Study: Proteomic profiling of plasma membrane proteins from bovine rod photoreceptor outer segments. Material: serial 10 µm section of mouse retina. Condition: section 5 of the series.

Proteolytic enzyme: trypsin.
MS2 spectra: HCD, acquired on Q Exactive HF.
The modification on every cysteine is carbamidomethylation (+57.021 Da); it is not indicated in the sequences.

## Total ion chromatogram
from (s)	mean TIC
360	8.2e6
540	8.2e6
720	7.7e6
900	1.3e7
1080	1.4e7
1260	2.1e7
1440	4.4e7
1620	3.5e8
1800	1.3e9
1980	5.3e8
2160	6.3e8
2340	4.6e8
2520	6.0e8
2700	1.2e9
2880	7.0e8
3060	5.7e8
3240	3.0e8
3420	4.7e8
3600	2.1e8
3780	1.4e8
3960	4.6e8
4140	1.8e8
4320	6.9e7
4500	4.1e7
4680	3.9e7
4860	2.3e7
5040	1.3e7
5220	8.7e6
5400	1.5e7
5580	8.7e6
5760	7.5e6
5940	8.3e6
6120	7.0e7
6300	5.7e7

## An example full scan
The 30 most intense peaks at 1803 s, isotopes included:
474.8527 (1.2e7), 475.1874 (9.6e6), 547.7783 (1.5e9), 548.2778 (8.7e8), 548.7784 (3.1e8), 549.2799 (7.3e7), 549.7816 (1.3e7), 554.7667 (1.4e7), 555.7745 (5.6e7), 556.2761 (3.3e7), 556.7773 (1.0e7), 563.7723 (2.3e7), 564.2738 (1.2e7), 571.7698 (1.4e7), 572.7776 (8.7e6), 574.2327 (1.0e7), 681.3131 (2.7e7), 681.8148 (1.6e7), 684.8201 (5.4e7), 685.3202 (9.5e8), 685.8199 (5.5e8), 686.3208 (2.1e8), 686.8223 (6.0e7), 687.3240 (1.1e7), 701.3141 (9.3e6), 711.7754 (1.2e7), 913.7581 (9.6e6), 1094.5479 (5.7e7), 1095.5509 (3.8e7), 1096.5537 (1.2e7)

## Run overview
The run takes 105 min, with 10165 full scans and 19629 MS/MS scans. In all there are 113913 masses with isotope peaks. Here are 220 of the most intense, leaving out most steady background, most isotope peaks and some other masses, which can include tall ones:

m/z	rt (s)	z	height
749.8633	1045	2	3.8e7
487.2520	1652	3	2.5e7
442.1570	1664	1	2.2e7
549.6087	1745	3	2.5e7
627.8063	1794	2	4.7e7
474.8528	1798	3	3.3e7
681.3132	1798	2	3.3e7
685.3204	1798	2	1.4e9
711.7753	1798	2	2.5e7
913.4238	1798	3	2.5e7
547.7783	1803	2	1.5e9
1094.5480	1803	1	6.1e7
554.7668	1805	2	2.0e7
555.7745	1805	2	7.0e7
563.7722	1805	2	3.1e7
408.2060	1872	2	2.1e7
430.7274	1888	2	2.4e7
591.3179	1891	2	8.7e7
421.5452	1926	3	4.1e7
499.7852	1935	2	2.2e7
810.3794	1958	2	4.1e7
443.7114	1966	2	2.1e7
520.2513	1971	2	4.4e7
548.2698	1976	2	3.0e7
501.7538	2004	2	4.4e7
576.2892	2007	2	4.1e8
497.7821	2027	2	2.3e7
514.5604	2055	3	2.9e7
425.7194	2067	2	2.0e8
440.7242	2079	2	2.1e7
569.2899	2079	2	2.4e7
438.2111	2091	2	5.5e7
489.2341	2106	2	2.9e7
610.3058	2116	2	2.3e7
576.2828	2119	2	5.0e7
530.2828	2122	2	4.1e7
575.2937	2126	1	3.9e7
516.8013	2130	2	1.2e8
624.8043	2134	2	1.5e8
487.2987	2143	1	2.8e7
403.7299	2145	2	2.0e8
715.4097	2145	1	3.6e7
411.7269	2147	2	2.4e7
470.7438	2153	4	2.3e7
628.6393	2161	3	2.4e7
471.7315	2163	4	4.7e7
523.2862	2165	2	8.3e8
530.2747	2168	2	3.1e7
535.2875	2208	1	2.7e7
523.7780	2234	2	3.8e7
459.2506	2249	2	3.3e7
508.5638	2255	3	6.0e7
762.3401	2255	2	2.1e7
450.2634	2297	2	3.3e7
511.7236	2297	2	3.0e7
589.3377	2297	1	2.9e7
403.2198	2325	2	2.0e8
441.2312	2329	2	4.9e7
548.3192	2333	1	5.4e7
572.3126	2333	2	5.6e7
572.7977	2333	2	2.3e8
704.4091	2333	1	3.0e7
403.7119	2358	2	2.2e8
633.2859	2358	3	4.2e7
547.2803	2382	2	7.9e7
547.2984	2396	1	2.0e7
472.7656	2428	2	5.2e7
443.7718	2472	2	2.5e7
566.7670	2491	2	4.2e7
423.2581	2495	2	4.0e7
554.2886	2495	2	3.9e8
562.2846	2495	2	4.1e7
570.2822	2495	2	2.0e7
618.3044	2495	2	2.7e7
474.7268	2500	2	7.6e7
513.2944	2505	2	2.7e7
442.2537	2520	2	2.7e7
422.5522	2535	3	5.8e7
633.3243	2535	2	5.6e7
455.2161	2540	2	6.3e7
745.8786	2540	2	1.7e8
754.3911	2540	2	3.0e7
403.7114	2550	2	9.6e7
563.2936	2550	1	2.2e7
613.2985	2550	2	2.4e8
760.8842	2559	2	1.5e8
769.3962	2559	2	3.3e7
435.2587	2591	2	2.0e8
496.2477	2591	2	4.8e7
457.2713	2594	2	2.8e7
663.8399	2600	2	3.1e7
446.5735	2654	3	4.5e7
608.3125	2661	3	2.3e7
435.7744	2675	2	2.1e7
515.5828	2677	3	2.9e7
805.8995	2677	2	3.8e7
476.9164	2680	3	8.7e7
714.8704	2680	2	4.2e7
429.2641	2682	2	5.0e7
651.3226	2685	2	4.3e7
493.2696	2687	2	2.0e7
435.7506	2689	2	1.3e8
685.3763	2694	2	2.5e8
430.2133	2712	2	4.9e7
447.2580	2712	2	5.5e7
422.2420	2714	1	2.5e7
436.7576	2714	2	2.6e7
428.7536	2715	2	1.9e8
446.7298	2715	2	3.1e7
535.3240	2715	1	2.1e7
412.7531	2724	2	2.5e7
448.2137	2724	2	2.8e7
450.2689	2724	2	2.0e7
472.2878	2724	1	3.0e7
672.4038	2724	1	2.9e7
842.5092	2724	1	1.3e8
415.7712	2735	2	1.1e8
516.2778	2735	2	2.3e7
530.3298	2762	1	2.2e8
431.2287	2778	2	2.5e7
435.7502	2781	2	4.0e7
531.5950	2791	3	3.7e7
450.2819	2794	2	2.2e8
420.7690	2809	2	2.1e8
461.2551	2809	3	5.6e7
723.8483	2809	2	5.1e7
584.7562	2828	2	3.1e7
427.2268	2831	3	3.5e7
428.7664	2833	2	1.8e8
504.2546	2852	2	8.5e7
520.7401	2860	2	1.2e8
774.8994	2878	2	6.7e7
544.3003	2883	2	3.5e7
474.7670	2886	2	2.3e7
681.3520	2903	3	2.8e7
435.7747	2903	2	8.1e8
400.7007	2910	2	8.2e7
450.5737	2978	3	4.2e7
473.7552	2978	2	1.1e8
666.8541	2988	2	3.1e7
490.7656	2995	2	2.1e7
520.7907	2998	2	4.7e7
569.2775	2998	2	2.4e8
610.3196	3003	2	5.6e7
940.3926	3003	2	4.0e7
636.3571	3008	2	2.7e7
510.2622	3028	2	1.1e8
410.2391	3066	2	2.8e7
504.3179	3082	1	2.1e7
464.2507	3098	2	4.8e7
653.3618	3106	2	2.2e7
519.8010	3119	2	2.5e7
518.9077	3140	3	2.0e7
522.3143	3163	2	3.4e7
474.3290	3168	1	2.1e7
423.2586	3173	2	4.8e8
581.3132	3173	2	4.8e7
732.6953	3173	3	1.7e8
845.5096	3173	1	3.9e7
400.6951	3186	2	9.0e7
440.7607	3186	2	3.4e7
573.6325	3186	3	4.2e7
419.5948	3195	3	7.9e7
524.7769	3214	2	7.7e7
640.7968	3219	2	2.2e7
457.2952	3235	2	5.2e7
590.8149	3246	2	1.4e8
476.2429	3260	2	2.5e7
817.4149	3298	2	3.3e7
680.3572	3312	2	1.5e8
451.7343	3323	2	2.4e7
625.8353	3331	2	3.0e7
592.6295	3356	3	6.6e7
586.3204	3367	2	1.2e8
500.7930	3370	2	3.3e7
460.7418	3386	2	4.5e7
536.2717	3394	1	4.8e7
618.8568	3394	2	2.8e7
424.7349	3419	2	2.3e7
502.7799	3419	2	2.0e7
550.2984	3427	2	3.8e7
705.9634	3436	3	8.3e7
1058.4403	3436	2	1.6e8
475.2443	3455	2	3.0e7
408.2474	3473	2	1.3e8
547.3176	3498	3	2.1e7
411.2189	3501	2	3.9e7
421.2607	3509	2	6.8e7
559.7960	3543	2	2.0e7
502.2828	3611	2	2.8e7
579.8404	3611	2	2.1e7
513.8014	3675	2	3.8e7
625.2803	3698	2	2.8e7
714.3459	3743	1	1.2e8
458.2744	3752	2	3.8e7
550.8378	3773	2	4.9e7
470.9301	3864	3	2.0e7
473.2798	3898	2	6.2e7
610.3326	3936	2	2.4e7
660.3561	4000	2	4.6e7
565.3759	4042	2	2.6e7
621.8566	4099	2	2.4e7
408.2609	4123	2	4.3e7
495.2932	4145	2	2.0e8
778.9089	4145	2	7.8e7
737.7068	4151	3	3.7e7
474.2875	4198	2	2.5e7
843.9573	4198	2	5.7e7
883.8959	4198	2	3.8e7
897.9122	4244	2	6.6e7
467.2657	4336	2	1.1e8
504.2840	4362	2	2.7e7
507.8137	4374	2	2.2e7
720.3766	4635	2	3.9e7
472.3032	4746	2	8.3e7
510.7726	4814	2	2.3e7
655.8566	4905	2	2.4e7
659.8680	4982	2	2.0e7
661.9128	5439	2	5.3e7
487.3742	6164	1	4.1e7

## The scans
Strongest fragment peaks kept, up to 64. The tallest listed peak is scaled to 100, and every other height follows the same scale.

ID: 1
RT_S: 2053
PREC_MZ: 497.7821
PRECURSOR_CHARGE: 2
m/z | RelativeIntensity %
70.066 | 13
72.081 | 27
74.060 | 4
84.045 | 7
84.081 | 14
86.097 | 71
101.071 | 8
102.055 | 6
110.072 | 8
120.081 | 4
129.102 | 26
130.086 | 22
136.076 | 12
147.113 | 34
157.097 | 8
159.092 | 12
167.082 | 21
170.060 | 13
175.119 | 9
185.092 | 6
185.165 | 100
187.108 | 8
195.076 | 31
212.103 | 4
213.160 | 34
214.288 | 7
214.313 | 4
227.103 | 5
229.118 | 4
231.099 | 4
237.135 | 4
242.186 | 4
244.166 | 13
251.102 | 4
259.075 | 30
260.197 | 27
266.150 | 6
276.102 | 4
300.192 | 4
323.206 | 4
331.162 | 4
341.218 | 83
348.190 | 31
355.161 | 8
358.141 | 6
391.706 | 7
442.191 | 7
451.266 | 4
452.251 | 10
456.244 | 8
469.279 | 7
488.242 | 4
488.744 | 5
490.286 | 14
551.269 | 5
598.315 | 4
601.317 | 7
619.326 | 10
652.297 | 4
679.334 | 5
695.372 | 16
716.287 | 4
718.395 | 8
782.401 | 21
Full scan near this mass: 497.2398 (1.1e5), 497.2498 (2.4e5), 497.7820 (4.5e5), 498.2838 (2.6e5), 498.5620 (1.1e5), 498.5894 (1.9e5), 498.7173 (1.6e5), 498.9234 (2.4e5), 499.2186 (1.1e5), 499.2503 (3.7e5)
Fragment annotation:
* 147.113 = y_1
* 244.166 = y_2
* 341.218 = y_3
* 469.279 = y_4
* 598.315 = y_5
* 695.372 = y_6
* 348.190 = y_6++
* 782.401 = y_7
* 391.706 = y_7++
* 213.160 = b_2
* 300.192 = b_3
* 129.102 = y_1-H2O
* 130.086 = y_1-NH3
* 323.206 = y_3-H2O
* 451.266 = y_4-H2O
* 452.251 = y_4-NH3
* 185.165 = a_2
* 157.097 = int. SP-CO
* 167.082 = int. SP-H2O
* 185.092 = int. SP
* 187.108 = int. VS
* 227.103 = int. PE
* 355.161 = int. PEQ
* 442.191 = int. SPEQ
* 70.066 = Imm-P
* 72.081 = Imm-V
* 84.045 = Imm-E-H2O
* 84.081 = Imm-K-NH3
* 86.097 = Imm-L/I
* 101.071 = Imm-Q
* 102.055 = Imm-E
Hits:
1. LVSPEQPPK (confidence 99%)
Protein: Band 4.1-like protein 2 (Epb41l2, O70318)

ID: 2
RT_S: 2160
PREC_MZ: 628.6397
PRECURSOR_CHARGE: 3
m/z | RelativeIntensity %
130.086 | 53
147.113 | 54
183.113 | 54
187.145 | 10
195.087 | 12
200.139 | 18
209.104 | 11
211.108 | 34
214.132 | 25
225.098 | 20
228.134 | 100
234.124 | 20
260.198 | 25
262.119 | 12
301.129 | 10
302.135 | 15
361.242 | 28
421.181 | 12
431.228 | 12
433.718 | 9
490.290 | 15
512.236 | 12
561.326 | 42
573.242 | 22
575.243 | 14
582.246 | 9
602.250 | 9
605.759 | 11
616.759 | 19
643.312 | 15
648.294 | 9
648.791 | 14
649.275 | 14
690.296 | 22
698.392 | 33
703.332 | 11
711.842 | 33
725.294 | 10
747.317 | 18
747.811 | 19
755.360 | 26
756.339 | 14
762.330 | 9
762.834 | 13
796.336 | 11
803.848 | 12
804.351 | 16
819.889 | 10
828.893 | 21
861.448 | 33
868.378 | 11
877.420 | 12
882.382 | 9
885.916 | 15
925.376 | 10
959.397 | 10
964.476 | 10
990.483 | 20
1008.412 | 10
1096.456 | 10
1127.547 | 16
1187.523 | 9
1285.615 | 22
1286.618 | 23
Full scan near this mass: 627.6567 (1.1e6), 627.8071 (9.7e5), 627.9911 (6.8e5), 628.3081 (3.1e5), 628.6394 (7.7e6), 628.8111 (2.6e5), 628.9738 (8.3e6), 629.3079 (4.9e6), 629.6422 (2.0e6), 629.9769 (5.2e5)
Fragment annotation:
* 147.113 = y_1
* 260.198 = y_2
* 361.242 = y_3
* 490.290 = y_4
* 561.326 = y_5
* 698.392 = y_6
* 861.448 = y_7
* 431.228 = y_7++
* 990.483 = y_8
* 1127.547 = y_9
* 1285.615 = y_11
* 643.312 = y_11++
* 711.842 = y_12++
* 755.360 = y_13++
* 828.893 = y_14++
* 885.916 = y_15++
* 228.134 = b_2
* 512.236 = b_9++
* 762.330 = b_13++
* 130.086 = y_1-NH3
* 703.332 = y_12-NH3++
* 819.889 = y_14-H2O++
* 211.108 = b_2-NH3
* 803.848 = b_14-H2O++
* 804.351 = b_14-NH3++
* 200.139 = a_2
* 195.087 = int. HG
* 209.104 = int. HA
* 225.098 = int. SH
* 234.124 = int. NF-CO
* 262.119 = int. NF
* 301.129 = int. YH
* 302.135 = int. AET
* 762.834 = b_13++ iso1
* 1286.618 = y_11 iso1
Hits:
1. LNFSHGTHEYHAETIK (confidence 99%)
Protein: Pyruvate kinase PKM (Pkm, P52480)

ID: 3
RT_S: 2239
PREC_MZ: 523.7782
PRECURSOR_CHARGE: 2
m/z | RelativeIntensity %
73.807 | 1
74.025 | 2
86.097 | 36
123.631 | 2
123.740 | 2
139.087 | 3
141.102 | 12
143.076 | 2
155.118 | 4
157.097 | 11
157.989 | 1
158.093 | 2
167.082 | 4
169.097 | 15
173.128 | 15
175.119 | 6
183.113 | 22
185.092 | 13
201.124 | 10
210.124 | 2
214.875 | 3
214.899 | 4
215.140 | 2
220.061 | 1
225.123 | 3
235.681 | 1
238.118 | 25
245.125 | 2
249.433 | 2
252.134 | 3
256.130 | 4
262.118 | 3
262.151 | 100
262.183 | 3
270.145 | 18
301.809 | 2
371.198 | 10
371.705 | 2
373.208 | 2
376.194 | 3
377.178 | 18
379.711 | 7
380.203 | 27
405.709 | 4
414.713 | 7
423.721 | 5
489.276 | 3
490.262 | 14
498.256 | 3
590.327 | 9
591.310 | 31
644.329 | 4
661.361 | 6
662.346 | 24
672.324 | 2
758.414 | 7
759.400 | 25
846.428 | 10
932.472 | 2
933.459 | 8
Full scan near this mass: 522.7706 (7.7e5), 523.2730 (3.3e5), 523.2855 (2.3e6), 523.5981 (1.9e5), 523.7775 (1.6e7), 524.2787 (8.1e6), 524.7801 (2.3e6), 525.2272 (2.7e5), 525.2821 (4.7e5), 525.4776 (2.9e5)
Fragment annotation:
* 175.119 = y_1
* 262.151 = y_2
* 377.178 = y_3
* 490.262 = y_4
* 591.310 = y_5
* 662.346 = y_6
* 759.400 = y_7
* 380.203 = y_7++
* 846.428 = y_8
* 423.721 = y_8++
* 933.459 = y_9
* 201.124 = b_2
* 158.093 = y_1-NH3
* 245.125 = y_2-NH3
* 371.198 = y_7-H2O++
* 414.713 = y_8-H2O++
* 183.113 = b_2-H2O
* 270.145 = b_3-H2O
* 173.128 = a_2
* 141.102 = int. PA-CO
* 157.097 = int. SP-CO
* 167.082 = int. SP-H2O
* 169.097 = int. PA
* 185.092 = int. SP
* 215.140 = int. TL
* 238.118 = int. SPA-H2O
* 256.130 = int. SPA
* 498.256 = int. PATLN[+0.9840]
* 86.097 = Imm-L/I
Hits:
1. LSSPATLN[+0.9840]SR (confidence 99%)
Protein: Trypsin (P00761, Sus scrofa), a common contaminant

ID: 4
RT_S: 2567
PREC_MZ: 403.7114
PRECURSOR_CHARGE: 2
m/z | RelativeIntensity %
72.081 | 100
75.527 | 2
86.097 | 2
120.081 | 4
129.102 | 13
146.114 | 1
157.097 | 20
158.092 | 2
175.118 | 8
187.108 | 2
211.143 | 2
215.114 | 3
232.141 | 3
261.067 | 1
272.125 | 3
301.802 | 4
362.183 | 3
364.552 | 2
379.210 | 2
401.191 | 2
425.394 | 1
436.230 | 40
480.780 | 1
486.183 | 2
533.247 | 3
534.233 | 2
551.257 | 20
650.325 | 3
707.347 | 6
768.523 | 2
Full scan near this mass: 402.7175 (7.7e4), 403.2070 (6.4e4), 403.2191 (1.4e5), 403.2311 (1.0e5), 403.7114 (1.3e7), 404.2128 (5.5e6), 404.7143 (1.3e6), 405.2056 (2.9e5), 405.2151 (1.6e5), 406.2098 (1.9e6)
Fragment annotation:
* 175.118 = y_1
* 232.141 = y_2
* 379.210 = y_3
* 436.230 = y_4
* 551.257 = y_5
* 650.325 = y_6
* 707.347 = y_7
* 157.097 = b_2
* 158.092 = y_1-NH3
* 215.114 = y_2-NH3
* 362.183 = y_3-NH3
* 534.233 = y_5-NH3
* 129.102 = a_2
* 272.125 = int. GVN[+0.9840]
* 72.081 = Imm-V
* 120.081 = Imm-F
Hits:
1. VGVN[+0.9840]GFGR (confidence 99%)
Protein: Glyceraldehyde-3-phosphate dehydrogenase (Gapdh, P16858)

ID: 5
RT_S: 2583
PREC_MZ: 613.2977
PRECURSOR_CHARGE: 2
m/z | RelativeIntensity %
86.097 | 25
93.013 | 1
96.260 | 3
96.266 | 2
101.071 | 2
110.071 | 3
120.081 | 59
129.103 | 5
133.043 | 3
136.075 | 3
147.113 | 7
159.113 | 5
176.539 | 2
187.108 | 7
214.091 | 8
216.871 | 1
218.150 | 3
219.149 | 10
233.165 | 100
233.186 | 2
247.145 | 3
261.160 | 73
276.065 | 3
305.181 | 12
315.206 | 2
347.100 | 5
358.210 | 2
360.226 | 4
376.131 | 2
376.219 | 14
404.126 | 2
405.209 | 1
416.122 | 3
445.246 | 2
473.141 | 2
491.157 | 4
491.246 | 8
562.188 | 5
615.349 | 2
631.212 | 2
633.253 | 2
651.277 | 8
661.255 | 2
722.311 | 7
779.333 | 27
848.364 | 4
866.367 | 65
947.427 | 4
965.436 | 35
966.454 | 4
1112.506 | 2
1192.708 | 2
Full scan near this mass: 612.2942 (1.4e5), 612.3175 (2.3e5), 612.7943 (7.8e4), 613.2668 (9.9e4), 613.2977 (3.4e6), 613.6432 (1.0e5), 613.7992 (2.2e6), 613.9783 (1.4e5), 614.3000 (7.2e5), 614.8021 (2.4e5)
Fragment annotation:
* 147.113 = y_1
* 218.150 = y_2
* 305.181 = y_3
* 376.219 = y_4
* 491.246 = y_5
* 651.277 = y_6
* 722.311 = y_7
* 779.333 = y_8
* 866.367 = y_9
* 965.436 = y_10
* 1112.506 = y_11
* 261.160 = b_2
* 360.226 = b_3
* 129.103 = y_1-H2O
* 358.210 = y_4-H2O
* 848.364 = y_9-H2O
* 947.427 = y_10-H2O
* 233.165 = a_2
* 159.113 = int. VS-CO
* 187.108 = int. VS
* 219.149 = int. FV-CO
* 247.145 = int. FV
* 276.065 = int. CD
* 347.100 = int. ACD
* 376.131 = int. SGAC
* 404.126 = int. GACD
* 86.097 = Imm-L/I
* 120.081 = Imm-F
* 133.043 = Imm-C(cam)
Hits:
1. LFVSGACDASAK (confidence 99%)
Protein: Guanine nucleotide-binding protein G(I)/G(S)/G(T) subunit beta-1 (Gnb1, P62874)

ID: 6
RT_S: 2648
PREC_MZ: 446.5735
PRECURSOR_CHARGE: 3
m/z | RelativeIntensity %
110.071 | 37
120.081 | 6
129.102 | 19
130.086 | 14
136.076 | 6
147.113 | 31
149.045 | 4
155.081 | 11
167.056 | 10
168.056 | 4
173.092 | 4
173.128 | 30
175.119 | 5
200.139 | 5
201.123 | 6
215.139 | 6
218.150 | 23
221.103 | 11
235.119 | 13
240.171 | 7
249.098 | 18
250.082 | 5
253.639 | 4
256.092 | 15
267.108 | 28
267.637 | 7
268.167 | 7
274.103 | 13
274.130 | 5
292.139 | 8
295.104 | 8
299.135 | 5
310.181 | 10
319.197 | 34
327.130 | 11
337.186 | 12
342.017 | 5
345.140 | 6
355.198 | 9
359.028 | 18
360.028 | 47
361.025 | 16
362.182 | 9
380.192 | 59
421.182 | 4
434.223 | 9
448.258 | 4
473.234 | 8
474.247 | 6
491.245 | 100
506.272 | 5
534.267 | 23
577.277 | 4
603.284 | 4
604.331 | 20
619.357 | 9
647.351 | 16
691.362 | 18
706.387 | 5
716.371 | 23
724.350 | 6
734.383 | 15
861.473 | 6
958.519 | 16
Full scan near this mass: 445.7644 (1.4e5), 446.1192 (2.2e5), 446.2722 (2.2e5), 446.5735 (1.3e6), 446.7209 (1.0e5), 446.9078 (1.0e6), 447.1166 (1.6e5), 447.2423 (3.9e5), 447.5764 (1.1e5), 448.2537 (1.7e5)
Fragment annotation:
* 147.113 = y_1
* 218.150 = y_2
* 319.197 = y_3
* 434.223 = y_4
* 491.245 = y_5
* 604.331 = y_6
* 691.362 = y_7
* 861.473 = y_9
* 958.519 = y_10
* 380.192 = b_3
* 534.267 = b_5
* 267.637 = b_5++
* 647.351 = b_6
* 734.383 = b_7
* 129.102 = y_1-H2O
* 130.086 = y_1-NH3
* 200.139 = y_2-H2O
* 201.123 = y_2-NH3
* 473.234 = y_5-H2O
* 362.182 = b_3-H2O
* 716.371 = b_7-H2O
* 215.139 = a_2
* 506.272 = a_5
* 619.357 = a_6
* 706.387 = a_7
* 155.081 = int. PG
* 173.092 = int. TA
* 235.119 = int. HP
* 249.098 = int. EH-H2O
* 256.092 = int. GDT-H2O
* 267.108 = int. EH
* 268.167 = int. PGL
* 274.103 = int. GDT
* 292.139 = int. HPG
* 345.140 = int. GDTA
* 355.198 = int. PGLS
* 421.182 = int. EHPG
* 110.071 = Imm-H
Hits:
1. IEHPGLSIGDTAK (confidence 99%)
Protein: High mobility group protein B2 (Hmgb2, P30681)

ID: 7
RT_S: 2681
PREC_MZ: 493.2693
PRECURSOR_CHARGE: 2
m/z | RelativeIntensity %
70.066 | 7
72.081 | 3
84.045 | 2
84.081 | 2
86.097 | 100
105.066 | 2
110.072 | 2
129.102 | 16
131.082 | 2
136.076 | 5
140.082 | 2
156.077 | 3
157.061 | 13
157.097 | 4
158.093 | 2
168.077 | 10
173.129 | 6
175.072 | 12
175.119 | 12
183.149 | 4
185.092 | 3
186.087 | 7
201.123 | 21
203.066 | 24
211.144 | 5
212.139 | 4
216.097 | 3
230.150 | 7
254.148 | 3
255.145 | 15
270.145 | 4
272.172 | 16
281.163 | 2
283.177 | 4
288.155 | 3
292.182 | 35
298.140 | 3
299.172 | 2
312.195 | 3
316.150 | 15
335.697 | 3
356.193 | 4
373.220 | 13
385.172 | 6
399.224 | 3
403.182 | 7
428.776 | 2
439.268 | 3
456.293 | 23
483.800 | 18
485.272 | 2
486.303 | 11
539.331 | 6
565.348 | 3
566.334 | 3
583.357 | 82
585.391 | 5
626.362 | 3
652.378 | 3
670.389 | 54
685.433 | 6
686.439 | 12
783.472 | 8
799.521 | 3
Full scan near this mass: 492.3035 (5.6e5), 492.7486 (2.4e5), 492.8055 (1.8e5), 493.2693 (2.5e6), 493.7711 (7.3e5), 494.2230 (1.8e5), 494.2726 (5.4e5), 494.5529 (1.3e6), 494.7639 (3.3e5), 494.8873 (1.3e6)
Fragment annotation:
* 175.119 = y_1
* 272.172 = y_2
* 373.220 = y_3
* 486.303 = y_4
* 583.357 = y_5
* 292.182 = y_5++
* 670.389 = y_6
* 335.697 = y_6++
* 783.472 = y_7
* 203.066 = b_2
* 316.150 = b_3
* 403.182 = b_4
* 158.093 = y_1-NH3
* 255.145 = y_2-NH3
* 356.193 = y_3-NH3
* 565.348 = y_5-H2O
* 566.334 = y_5-NH3
* 283.177 = y_5-H2O++
* 652.378 = y_6-H2O
* 298.140 = b_3-H2O
* 385.172 = b_4-H2O
* 175.072 = a_2
* 288.155 = a_3
* 157.097 = int. SP-CO
* 173.129 = int. IS-CO
* 183.149 = int. PL-CO
* 185.092 = int. SP
* 201.123 = int. IS
* 211.144 = int. PL
* 312.195 = int. PLT
* 399.224 = int. SPLT
* 70.066 = Imm-P
* 86.097 = Imm-L/I
Hits:
1. SDISPLTPR (confidence 99%)
Protein: Microtubule-associated protein 1B (Map1b, P14873)

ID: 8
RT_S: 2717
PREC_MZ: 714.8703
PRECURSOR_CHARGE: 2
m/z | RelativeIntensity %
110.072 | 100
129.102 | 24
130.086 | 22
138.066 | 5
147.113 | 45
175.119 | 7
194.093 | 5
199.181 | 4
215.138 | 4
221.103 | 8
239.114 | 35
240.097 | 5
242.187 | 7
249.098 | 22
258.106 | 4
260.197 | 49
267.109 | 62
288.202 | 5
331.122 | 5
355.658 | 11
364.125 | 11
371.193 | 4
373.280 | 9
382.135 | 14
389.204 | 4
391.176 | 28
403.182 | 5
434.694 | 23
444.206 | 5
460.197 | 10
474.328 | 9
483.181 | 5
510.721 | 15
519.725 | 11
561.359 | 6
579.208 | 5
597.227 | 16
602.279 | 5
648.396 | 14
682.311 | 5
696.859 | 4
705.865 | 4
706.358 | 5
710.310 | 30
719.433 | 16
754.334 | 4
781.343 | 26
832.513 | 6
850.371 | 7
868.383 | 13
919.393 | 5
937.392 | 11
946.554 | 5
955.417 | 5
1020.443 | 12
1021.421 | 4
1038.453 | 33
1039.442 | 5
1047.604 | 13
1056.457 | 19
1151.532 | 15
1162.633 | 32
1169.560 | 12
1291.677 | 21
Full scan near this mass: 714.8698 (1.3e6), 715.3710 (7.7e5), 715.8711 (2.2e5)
Fragment annotation:
* 147.113 = y_1
* 260.197 = y_2
* 373.280 = y_3
* 474.328 = y_4
* 561.359 = y_5
* 648.396 = y_6
* 719.433 = y_7
* 832.513 = y_8
* 946.554 = y_9
* 1047.604 = y_10
* 1162.633 = y_11
* 1291.677 = y_12
* 267.109 = b_2
* 382.135 = b_3
* 483.181 = b_4
* 597.227 = b_5
* 710.310 = b_6
* 355.658 = b_6++
* 781.343 = b_7
* 391.176 = b_7++
* 868.383 = b_8
* 434.694 = b_8++
* 955.417 = b_9
* 1056.457 = b_10
* 1169.560 = b_11
* 129.102 = y_1-H2O
* 130.086 = y_1-NH3
* 242.187 = y_2-H2O
* 249.098 = b_2-H2O
* 364.125 = b_3-H2O
* 579.208 = b_5-H2O
* 850.371 = b_8-H2O
* 937.392 = b_9-H2O
* 1038.453 = b_10-H2O
* 1039.442 = b_10-NH3
* 519.725 = b_10-H2O++
* 1151.532 = b_11-H2O
* 239.114 = a_2
* 682.311 = a_6
* 705.865 = precursor-H2O++
* 706.358 = precursor-NH3++
* 215.138 = int. TI
* 331.122 = int. DTN
* 389.204 = int. SSTI
* 444.206 = int. DTNL
* 110.072 = Imm-H
Hits:
1. HEDTNLASSTIIK (confidence 99%)
Protein: S-arrestin (Sag, P20443)

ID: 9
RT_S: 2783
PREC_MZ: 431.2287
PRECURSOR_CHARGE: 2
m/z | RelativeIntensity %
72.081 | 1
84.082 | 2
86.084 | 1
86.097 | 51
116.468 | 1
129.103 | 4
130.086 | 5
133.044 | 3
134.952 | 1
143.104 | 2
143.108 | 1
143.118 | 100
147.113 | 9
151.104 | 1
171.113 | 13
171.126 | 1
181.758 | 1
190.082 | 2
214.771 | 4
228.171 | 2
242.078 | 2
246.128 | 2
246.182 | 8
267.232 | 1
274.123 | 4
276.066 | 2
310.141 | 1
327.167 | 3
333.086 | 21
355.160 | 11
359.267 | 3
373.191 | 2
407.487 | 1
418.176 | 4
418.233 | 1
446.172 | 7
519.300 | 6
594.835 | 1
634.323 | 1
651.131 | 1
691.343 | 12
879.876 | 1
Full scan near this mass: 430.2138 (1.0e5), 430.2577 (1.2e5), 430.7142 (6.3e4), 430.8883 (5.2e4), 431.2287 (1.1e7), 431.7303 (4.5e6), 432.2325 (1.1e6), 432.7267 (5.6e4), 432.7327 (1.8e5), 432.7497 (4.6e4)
Fragment annotation:
* 147.113 = y_1
* 246.182 = y_2
* 359.267 = y_3
* 519.300 = y_4
* 634.323 = y_5
* 691.343 = y_6
* 171.113 = b_2
* 129.103 = y_1-H2O
* 130.086 = y_1-NH3
* 228.171 = y_2-H2O
* 143.118 = a_2
* 246.128 = int. CL-CO
* 274.123 = int. CL
* 276.066 = int. DC
* 333.086 = int. GDC
* 373.191 = int. CLV
* 446.172 = int. LGDC
* 72.081 = Imm-V
* 84.082 = Imm-K-NH3
* 86.097 = Imm-L/I
* 133.044 = Imm-C(cam)
Hits:
1. GLGDCLVK (confidence 99%)
Protein: ADP/ATP translocase 2 (Slc25a5, P51881) (or a close relative)

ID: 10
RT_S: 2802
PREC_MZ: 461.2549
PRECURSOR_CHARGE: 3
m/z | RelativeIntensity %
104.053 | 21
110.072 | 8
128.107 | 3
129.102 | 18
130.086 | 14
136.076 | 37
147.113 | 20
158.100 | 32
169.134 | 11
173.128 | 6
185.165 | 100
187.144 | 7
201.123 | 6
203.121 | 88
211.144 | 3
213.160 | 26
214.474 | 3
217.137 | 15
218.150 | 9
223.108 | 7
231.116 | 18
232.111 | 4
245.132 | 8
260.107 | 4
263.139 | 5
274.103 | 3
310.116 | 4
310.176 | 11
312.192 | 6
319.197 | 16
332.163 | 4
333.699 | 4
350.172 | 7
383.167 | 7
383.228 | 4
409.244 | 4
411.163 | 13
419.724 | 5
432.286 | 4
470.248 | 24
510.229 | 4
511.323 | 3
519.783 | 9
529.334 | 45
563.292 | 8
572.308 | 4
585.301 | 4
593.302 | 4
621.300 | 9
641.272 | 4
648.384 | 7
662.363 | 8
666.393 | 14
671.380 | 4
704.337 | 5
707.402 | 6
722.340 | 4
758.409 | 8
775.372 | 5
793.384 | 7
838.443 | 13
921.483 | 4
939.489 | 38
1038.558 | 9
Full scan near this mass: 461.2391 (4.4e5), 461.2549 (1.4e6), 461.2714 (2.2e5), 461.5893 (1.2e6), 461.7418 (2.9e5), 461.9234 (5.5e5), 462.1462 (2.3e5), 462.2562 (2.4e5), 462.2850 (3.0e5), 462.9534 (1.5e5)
Fragment annotation:
* 147.113 = y_1
* 218.150 = y_2
* 319.197 = y_3
* 432.286 = y_4
* 529.334 = y_5
* 666.393 = y_6
* 333.699 = y_6++
* 838.443 = y_8
* 419.724 = y_8++
* 939.489 = y_9
* 470.248 = y_9++
* 1038.558 = y_10
* 519.783 = y_10++
* 585.301 = y_11++
* 213.160 = b_2
* 129.102 = y_1-H2O
* 130.086 = y_1-NH3
* 201.123 = y_2-NH3
* 511.323 = y_5-H2O
* 648.384 = y_6-H2O
* 921.483 = y_9-H2O
* 185.165 = a_2
* 203.121 = int. MV-CO
* 211.144 = int. PI
* 217.137 = int. IM-CO
* 231.116 = int. MV
* 245.132 = int. IM
* 274.103 = int. TGD
* 310.116 = int. GDH
* 312.192 = int. PIT
* 332.163 = int. MVT
* 383.228 = int. PITA
* 411.163 = int. TGDH
* 104.053 = Imm-M
* 110.072 = Imm-H
Hits:
1. VIMVTGDHPITAK (confidence 99%)
Protein: Sodium/potassium-transporting ATPase subunit alpha-3 (Atp1a3, Q6PIC6) (or a close relative)

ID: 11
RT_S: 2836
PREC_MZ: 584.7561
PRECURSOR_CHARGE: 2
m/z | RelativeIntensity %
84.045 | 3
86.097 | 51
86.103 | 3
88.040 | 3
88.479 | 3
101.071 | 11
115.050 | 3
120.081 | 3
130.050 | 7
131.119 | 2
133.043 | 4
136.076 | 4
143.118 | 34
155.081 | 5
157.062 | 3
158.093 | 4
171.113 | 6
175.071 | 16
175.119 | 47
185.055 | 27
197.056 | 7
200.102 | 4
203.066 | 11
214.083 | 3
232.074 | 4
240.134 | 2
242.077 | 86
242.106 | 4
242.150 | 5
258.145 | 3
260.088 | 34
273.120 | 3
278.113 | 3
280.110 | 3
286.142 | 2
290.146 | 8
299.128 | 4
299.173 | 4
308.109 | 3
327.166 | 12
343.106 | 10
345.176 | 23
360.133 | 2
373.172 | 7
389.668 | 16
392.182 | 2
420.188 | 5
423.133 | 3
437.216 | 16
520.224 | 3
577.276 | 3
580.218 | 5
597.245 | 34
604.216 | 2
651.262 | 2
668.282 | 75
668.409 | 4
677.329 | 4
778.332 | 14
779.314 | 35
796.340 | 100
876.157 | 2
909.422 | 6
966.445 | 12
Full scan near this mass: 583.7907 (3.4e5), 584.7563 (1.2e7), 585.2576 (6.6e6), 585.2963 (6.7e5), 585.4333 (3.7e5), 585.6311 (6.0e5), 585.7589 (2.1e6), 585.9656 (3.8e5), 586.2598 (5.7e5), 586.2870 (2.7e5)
Fragment annotation:
* 175.119 = y_1
* 290.146 = y_2
* 437.216 = y_3
* 597.245 = y_4
* 668.282 = y_5
* 796.340 = y_6
* 909.422 = y_7
* 966.445 = y_8
* 203.066 = b_2
* 260.088 = b_3
* 373.172 = b_4
* 158.093 = y_1-NH3
* 273.120 = y_2-NH3
* 420.188 = y_3-NH3
* 580.218 = y_4-NH3
* 778.332 = y_6-H2O
* 779.314 = y_6-NH3
* 389.668 = y_6-H2O++
* 185.055 = b_2-H2O
* 242.077 = b_3-H2O
* 88.040 = a_1
* 175.071 = a_2
* 345.176 = a_4
* 143.118 = int. GI-CO
* 171.113 = int. GI
* 200.102 = int. QA
* 232.074 = int. AC
* 240.134 = int. SGI-H2O
* 242.150 = int. IQ
* 258.145 = int. SGI
* 299.173 = int. GIQ
* 360.133 = int. QAC
* 423.133 = int. CFD
* 84.045 = Imm-Q-NH3
* 86.097 = Imm-L/I
* 101.071 = Imm-Q
* 120.081 = Imm-F
* 133.043 = Imm-C(cam)
Hits:
1. DSGIQACFDR (confidence 99%)
Protein: Guanine nucleotide-binding protein G(t) subunit alpha-1 (Gnat1, P20612)

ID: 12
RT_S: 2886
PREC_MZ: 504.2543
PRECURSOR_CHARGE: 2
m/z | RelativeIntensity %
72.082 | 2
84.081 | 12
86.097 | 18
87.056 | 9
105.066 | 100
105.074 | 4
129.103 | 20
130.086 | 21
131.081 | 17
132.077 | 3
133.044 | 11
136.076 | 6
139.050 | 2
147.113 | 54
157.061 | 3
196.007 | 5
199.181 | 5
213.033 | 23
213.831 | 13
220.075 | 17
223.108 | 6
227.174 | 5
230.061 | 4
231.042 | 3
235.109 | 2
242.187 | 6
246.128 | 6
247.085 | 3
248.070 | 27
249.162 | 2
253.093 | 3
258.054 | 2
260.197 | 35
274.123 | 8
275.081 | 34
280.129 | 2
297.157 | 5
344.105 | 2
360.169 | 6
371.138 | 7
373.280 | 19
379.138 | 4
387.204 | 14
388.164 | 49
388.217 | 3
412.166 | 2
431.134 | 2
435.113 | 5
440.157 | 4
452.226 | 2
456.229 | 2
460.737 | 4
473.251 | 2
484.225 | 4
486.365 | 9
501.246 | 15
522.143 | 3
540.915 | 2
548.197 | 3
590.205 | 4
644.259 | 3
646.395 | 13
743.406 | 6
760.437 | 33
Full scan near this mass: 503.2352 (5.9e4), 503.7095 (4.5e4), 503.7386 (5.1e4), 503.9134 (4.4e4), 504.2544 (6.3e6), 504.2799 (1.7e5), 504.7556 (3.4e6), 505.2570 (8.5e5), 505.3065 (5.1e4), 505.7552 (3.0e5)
Fragment annotation:
* 147.113 = y_1
* 260.197 = y_2
* 373.280 = y_3
* 486.365 = y_4
* 646.395 = y_5
* 760.437 = y_6
* 460.737 = y_7++
* 248.070 = b_2
* 522.143 = b_4
* 129.103 = y_1-H2O
* 130.086 = y_1-NH3
* 242.187 = y_2-H2O
* 743.406 = y_6-NH3
* 452.226 = y_7-NH3++
* 230.061 = b_2-H2O
* 344.105 = b_3-H2O
* 220.075 = a_2
* 387.204 = int. CLL
* 388.164 = int. NCL
* 435.113 = int. CNC
* 501.246 = int. NCLL
* 548.197 = int. CNCL
* 84.081 = Imm-K-NH3
* 86.097 = Imm-L/I
* 87.056 = Imm-N
* 133.044 = Imm-C(cam)
Hits:
1. SCNCLLLK (confidence 99%)
Protein: Alpha-enolase (Eno1, P17182)

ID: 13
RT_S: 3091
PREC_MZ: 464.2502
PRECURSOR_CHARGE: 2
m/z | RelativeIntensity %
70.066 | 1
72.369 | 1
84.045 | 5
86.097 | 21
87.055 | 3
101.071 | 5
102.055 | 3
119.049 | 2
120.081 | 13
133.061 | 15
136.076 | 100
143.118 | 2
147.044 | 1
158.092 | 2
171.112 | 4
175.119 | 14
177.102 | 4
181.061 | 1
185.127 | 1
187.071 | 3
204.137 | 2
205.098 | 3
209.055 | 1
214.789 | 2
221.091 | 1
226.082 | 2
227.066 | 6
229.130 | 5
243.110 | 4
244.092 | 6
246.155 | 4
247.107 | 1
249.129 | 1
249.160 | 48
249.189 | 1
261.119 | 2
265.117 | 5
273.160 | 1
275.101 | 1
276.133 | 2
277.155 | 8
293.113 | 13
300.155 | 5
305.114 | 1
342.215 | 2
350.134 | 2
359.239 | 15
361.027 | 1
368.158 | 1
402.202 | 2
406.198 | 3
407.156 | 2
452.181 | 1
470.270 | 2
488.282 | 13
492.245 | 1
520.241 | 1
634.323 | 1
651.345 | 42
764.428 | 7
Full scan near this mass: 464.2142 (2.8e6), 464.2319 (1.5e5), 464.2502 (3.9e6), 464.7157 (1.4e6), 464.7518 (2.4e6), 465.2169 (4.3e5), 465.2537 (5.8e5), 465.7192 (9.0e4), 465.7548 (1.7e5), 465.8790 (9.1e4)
Fragment annotation:
* 175.119 = y_1
* 246.155 = y_2
* 359.239 = y_3
* 488.282 = y_4
* 651.345 = y_5
* 764.428 = y_6
* 277.155 = b_2
* 158.092 = y_1-NH3
* 229.130 = y_2-NH3
* 342.215 = y_3-NH3
* 470.270 = y_4-H2O
* 634.323 = y_5-NH3
* 249.160 = a_2
* 185.127 = int. IA
* 265.117 = int. YE-CO
* 275.101 = int. YE-H2O
* 293.113 = int. YE
* 406.198 = int. LYE
* 84.045 = Imm-E-H2O
* 86.097 = Imm-L/I
* 102.055 = Imm-E
* 136.076 = Imm-Y
Hits:
1. YLYEIAR (confidence 98%)
Protein: Albumin (ALB, P02769, Bos taurus) (or a close relative)

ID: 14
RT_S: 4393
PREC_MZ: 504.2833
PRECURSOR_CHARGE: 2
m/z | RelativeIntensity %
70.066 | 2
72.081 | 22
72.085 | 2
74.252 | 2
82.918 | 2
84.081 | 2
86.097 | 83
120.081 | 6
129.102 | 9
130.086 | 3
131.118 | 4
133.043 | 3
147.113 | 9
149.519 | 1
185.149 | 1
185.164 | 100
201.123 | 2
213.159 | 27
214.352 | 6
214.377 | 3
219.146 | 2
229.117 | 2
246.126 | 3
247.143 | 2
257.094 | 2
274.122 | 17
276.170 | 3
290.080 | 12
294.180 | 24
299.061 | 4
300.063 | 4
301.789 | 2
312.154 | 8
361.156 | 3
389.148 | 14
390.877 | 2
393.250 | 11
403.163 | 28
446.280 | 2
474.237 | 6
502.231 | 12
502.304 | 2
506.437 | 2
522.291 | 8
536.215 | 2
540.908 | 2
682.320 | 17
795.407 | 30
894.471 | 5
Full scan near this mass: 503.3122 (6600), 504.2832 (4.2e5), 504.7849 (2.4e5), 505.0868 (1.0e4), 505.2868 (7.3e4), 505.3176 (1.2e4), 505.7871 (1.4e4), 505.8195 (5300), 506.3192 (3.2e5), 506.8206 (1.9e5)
Fragment annotation:
* 147.113 = y_1
* 294.180 = y_2
* 393.250 = y_3
* 522.291 = y_4
* 682.320 = y_5
* 795.407 = y_6
* 894.471 = y_7
* 213.159 = b_2
* 129.102 = y_1-H2O
* 130.086 = y_1-NH3
* 276.170 = y_2-H2O
* 185.164 = a_2
* 201.123 = int. EV-CO
* 229.117 = int. EV
* 246.126 = int. LC-CO
* 247.143 = int. VF
* 274.122 = int. LC
* 290.080 = int. CE
* 389.148 = int. CEV
* 403.163 = int. LCE
* 502.231 = int. VLCE
* 536.215 = int. CEVF
* 72.081 = Imm-V
* 84.081 = Imm-K-NH3
* 86.097 = Imm-L/I
* 120.081 = Imm-F
* 133.043 = Imm-C(cam)
Hits:
1. LVLCEVFK (confidence 99%)
Protein: Glutamine synthetase (Glul, P15105)

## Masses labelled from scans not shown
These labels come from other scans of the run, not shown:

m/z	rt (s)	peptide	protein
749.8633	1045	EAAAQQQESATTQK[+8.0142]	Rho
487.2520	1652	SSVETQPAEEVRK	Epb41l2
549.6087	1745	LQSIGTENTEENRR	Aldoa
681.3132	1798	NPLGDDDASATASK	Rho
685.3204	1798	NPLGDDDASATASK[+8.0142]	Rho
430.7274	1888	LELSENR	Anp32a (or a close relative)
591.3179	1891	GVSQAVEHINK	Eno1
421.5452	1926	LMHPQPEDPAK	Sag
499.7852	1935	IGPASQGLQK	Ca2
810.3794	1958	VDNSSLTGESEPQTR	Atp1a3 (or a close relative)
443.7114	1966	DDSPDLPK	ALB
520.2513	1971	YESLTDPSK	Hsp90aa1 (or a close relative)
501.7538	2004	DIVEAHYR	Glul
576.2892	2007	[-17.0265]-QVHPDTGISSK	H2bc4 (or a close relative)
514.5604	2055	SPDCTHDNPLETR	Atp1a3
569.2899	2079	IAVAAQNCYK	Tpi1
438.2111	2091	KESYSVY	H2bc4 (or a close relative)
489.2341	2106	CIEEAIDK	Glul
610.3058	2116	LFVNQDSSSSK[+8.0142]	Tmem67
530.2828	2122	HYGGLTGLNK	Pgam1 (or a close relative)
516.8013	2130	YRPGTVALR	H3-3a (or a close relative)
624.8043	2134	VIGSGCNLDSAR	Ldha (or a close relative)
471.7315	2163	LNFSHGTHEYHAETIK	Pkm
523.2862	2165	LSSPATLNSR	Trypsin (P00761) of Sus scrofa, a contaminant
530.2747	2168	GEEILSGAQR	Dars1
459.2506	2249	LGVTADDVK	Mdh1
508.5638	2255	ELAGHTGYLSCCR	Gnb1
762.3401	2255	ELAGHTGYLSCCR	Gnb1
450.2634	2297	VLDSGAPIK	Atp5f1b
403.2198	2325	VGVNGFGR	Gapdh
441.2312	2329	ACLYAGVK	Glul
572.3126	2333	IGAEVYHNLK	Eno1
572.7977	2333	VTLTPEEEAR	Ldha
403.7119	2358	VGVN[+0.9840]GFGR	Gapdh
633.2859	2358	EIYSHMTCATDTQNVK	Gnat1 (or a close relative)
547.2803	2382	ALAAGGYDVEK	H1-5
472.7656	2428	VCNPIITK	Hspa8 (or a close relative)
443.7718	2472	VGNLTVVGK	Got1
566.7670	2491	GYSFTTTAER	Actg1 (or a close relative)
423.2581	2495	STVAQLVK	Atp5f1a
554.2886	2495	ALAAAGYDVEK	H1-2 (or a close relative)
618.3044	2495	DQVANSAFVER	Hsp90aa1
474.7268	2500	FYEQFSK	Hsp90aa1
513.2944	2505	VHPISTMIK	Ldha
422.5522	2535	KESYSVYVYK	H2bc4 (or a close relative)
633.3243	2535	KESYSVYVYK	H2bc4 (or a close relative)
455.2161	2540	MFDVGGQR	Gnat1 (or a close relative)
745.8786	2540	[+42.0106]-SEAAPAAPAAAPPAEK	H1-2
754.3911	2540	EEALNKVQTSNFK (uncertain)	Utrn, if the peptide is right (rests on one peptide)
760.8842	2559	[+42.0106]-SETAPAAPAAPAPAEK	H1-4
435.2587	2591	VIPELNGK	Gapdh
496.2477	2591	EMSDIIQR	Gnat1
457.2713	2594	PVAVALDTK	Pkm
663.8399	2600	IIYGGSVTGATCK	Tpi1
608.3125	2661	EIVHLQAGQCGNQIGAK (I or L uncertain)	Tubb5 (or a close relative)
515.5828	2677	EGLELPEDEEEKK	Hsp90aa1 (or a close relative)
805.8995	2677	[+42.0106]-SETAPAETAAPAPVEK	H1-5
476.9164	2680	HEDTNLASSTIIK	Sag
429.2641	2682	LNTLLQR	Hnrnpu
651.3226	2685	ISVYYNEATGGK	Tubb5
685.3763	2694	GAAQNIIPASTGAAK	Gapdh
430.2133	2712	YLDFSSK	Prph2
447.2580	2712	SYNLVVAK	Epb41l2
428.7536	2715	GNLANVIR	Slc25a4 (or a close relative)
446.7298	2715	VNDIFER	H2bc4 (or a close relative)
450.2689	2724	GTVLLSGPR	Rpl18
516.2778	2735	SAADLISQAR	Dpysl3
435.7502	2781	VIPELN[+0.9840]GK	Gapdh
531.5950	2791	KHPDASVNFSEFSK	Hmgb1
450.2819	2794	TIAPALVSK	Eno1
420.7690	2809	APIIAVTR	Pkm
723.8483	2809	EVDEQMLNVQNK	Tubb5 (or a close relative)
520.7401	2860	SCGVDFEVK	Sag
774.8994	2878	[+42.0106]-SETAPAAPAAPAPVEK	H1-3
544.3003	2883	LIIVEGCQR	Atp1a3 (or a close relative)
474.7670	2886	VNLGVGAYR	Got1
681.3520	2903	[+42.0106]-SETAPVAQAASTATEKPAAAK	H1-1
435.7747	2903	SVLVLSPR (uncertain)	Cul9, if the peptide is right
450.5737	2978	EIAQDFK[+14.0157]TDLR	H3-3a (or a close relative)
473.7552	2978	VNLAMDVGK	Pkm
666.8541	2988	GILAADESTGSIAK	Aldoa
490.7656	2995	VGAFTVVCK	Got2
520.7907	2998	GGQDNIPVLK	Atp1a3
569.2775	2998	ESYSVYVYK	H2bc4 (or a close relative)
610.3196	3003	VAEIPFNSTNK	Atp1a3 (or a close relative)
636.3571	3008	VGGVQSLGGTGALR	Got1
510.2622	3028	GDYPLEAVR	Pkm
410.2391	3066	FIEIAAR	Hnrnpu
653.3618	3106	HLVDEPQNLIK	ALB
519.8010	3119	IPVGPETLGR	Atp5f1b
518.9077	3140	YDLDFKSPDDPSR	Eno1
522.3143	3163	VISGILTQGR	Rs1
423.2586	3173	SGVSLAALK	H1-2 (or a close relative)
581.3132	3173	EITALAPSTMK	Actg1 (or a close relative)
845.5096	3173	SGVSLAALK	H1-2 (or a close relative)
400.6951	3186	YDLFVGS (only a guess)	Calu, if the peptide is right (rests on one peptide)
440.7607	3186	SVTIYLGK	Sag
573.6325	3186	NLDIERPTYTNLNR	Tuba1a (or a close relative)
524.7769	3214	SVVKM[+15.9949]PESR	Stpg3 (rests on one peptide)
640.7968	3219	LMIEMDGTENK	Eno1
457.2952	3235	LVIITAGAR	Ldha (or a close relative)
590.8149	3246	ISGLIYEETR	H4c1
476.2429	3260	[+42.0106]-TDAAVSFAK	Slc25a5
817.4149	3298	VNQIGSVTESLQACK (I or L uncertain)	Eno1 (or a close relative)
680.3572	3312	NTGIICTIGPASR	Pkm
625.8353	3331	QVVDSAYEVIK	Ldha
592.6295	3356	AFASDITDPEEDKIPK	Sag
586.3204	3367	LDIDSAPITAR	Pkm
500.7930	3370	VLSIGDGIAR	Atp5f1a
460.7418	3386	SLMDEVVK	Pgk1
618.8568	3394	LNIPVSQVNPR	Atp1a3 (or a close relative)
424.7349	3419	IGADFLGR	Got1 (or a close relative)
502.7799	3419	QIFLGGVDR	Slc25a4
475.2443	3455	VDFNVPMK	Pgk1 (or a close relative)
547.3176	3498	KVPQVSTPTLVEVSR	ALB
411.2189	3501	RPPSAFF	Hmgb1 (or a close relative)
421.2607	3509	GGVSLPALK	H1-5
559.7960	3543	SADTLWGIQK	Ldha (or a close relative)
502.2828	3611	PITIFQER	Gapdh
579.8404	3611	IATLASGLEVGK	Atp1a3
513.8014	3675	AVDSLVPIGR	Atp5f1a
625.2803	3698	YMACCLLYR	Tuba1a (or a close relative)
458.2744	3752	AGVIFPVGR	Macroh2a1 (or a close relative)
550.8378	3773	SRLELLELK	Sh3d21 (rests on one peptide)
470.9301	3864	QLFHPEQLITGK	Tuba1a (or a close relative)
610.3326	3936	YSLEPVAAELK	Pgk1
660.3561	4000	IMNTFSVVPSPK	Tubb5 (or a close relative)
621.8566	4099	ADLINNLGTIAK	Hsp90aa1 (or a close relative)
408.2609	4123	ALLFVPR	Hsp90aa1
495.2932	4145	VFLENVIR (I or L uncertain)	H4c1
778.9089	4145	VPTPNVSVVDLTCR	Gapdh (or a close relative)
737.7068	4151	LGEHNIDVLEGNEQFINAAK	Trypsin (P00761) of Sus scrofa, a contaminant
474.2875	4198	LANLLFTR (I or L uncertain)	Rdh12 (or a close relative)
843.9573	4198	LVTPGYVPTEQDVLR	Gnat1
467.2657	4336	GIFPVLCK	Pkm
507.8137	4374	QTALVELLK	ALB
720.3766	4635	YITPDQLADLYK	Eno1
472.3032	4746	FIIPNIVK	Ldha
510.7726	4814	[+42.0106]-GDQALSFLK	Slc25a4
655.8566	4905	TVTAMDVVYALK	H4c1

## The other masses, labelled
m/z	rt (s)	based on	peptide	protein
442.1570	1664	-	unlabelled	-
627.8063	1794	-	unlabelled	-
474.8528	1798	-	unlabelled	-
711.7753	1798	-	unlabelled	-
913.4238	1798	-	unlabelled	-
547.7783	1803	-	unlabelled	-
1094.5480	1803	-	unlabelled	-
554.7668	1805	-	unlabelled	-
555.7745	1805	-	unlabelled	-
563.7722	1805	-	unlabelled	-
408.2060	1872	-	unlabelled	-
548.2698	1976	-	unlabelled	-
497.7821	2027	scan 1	LVSPEQPPK	Epb41l2
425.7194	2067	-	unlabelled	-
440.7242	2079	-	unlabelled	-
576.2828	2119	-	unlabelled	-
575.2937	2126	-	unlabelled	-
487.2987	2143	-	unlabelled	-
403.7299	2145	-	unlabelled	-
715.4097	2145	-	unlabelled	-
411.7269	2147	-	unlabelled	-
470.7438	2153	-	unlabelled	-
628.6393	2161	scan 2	LNFSHGTHEYHAETIK	Pkm
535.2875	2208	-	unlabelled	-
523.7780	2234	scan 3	LSSPATLN[+0.9840]SR	Trypsin (P00761) of Sus scrofa, a contaminant
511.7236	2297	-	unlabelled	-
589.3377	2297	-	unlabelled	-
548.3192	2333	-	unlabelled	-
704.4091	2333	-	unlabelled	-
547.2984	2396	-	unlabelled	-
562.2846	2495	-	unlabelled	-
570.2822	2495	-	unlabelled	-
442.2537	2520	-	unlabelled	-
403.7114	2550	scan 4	VGVN[+0.9840]GFGR	Gapdh
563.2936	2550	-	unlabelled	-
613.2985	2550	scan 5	LFVSGACDASAK	Gnb1
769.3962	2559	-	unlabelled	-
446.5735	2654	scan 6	IEHPGLSIGDTAK	Hmgb2
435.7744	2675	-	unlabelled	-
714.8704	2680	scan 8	HEDTNLASSTIIK	Sag
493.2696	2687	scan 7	SDISPLTPR	Map1b
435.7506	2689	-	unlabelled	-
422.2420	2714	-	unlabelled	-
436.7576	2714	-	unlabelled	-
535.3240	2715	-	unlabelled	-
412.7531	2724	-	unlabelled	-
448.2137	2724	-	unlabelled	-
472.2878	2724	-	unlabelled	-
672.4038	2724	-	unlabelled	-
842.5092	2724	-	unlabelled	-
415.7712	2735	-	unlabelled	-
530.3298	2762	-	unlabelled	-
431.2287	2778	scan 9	GLGDCLVK	Slc25a5 (or a close relative)
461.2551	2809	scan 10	VIMVTGDHPITAK	Atp1a3 (or a close relative)
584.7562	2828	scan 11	DSGIQACFDR	Gnat1
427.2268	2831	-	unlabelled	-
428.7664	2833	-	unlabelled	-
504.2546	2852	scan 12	SCNCLLLK	Eno1
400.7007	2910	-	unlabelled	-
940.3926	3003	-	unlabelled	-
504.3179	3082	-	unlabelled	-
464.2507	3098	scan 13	YLYEIAR	ALB (or a close relative)
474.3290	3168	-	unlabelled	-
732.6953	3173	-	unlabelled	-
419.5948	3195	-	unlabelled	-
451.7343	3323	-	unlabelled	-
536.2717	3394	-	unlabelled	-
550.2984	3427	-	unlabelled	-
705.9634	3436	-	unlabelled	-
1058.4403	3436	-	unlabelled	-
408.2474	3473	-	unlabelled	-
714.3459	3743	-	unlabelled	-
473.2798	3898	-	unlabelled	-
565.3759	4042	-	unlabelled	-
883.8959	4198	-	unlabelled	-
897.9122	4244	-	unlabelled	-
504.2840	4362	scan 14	LVLCEVFK	Glul
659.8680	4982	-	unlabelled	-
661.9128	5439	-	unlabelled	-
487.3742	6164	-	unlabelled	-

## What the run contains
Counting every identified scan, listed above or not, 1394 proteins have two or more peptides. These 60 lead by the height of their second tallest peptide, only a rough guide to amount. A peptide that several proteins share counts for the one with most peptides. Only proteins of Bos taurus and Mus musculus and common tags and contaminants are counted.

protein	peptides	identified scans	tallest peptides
Trypsin (P00761, Sus scrofa), a common contaminant	12	105	1.5e9 8.3e8 3.7e7
Histone H1.2 (H1-2, P15864)	17	68	4.8e8 4.3e8 3.9e8
Histone H2B type 1-C/E/G (H2bc4, Q6ZWY9) (or a close relative)	13	139	7.7e8 4.1e8 2.4e8
Glyceraldehyde-3-phosphate dehydrogenase (Gapdh, P16858)	29	172	2.5e8 2.2e8 2.0e8
Guanine nucleotide-binding protein G(I)/G(S)/G(T) subunit beta-1 (Gnb1, P62874)	17	47	2.4e8 2.0e8 6.0e7
Histone H4 (H4c1, P62806)	13	137	2.0e8 1.6e8 1.4e8
Pyruvate kinase PKM (Pkm, P52480)	39	133	2.1e8 1.5e8 1.2e8
L-lactate dehydrogenase A chain (Ldha, P06151)	21	72	2.3e8 1.5e8 8.3e7
Histone H1.4 (H1-4, P43274)	4	28	2.5e8 1.5e8 7.7e6
Histone H3.3 (H3-3a, P84244) (or a close relative)	7	20	2.6e8 1.2e8 4.2e7
S-arrestin (Sag, P20443)	42	142	1.2e8 8.7e7 6.6e7
Alpha-enolase (Eno1, P17182)	29	98	2.2e8 8.7e7 8.5e7
Histone H1.5 (H1-5, P43276)	7	17	1.2e8 7.9e7 6.8e7
Histone H2A type 1-B (H2ac4, C0HKE1) (or a close relative)	5	26	2.3e8 7.4e7 5.2e6
Guanine nucleotide-binding protein G(t) subunit alpha-1 (Gnat1, P20612)	20	117	6.3e7 5.9e7 5.7e7
Sodium/potassium-transporting ATPase subunit alpha-3 (Atp1a3, Q6PIC6)	46	137	5.6e7 5.6e7 4.7e7
Tubulin alpha-1A chain (Tuba1a, P68369) (or a close relative)	24	105	9.5e7 4.8e7 4.2e7
Albumin (ALB, P02769, Bos taurus)	40	88	7.4e7 4.8e7 3.0e7
Tubulin beta-5 chain (Tubb5, P99024)	28	187	5.1e7 4.6e7 4.3e7
Heat shock protein HSP 90-alpha (Hsp90aa1, P07901)	38	110	7.6e7 4.4e7 4.3e7
Actin, cytoplasmic 2 (Actg1, P63260) (or a close relative)	15	82	4.8e7 4.4e7 4.2e7
Glutamine synthetase (Glul, P15105)	20	51	4.9e7 4.4e7 2.9e7
Rhodopsin (Rho, P15409)	10	73	1.4e9 3.8e7 1.9e7
ATP synthase F(1) complex subunit alpha, mitochondrial (Atp5f1a, Q03265)	21	41	4.0e7 3.8e7 3.7e7
High mobility group protein B1 (Hmgb1, P63158)	19	29	3.9e7 3.7e7 1.2e7
Heat shock cognate 71 kDa protein (Hspa8, P63017)	32	74	5.2e7 3.2e7 2.6e7
Fructose-bisphosphate aldolase A (Aldoa, P05064)	19	42	4.2e7 3.1e7 2.5e7
Phosphoglycerate kinase 1 (Pgk1, P09411)	27	72	4.5e7 3.0e7 2.4e7
Heterogeneous nuclear ribonucleoprotein U (Hnrnpu, Q8VEK3)	24	47	5.0e7 2.8e7 1.1e7
Histone H1.1 (H1-1, P43275)	7	11	3.3e7 2.8e7 1.9e6
Band 4.1-like protein 2 (Epb41l2, O70318)	42	95	5.5e7 2.5e7 2.3e7
ATP synthase F(1) complex catalytic subunit beta, mitochondrial (Atp5f1b, P56480)	19	56	3.3e7 2.5e7 2.0e7
Aspartate aminotransferase, cytoplasmic (Got1, P05201)	16	34	2.7e7 2.5e7 2.3e7
ADP/ATP translocase 2 (Slc25a5, P51881)	8	20	2.5e7 2.5e7 1.6e7
Elongation factor 1-alpha 1 (Eef1a1, P10126)	12	32	4.9e7 2.4e7 1.7e7
Triosephosphate isomerase (Tpi1, P17751)	13	30	3.1e7 2.4e7 8.3e6
Malate dehydrogenase, cytoplasmic (Mdh1, P14152)	10	18	3.3e7 2.4e7 1.9e7
ADP/ATP translocase 1 (Slc25a4, P48962)	18	39	1.9e8 2.3e7 2.0e7
High mobility group protein B2 (Hmgb2, P30681)	10	23	4.5e7 2.3e7 7.4e6
Lamin-B1 (Lmnb1, P14733)	33	64	3.7e7 1.8e7 7.8e6
14-3-3 protein epsilon (Ywhae, P62259)	16	42	5.8e7 1.7e7 1.2e7
Dihydropyrimidinase-related protein 3 (Dpysl3, Q62188)	21	45	2.3e7 1.6e7 9.4e6
Solute carrier family 25 member 3 (Slc25a3, Q8VEM8)	12	23	1.6e7 1.6e7 1.1e7
Core histone macro-H2A.1 (Macroh2a1, Q9QZQ8)	14	28	3.8e7 1.5e7 1.1e7
Vesicle-fusing ATPase (Nsf, P46460)	34	53	1.9e7 1.4e7 8.3e6
Peripherin-2 (Prph2, P15499)	8	11	4.9e7 1.4e7 1.3e7
Microtubule-associated protein 1B (Map1b, P14873)	63	77	2.0e7 1.3e7 1.1e7
Retinol dehydrogenase 12 (Rdh12, Q8BYK4)	9	16	2.5e7 1.3e7 1.2e7
Carbonic anhydrase 2 (Ca2, P00920)	6	15	2.2e7 1.3e7 4.3e6
Syntaxin-binding protein 1 (Stxbp1, O08599)	22	49	1.4e7 1.2e7 1.2e7
Heterogeneous nuclear ribonucleoprotein K (Hnrnpk, P61979)	19	41	1.2e7 1.2e7 1.0e7
Heterogeneous nuclear ribonucleoproteins A2/B1 (Hnrnpa2b1, O88569)	19	35	1.3e7 1.2e7 9.8e6
Nucleolin (Ncl, P09405)	16	35	1.6e7 1.2e7 1.0e7
Retinoschisin (Rs1, Q9Z1L4)	10	16	3.4e7 1.2e7 3.6e6
Basigin (Bsg, P18572)	10	15	1.3e7 1.2e7 9.0e6
Transaldolase (Taldo1, Q93092)	12	14	1.2e7 1.2e7 1.0e7
Transketolase (Tkt, P40142)	13	29	1.3e7 1.1e7 8.0e6
Recoverin (Rcvrn, P34057)	12	24	1.2e7 1.1e7 8.1e6
Ubiquitin-like modifier-activating enzyme 1 (Uba1, Q02053)	28	43	2.8e7 1.0e7 6.4e6
Probable ATP-dependent RNA helicase DDX5 (Ddx5, Q61656)	20	31	1.1e7 1.0e7 7.8e6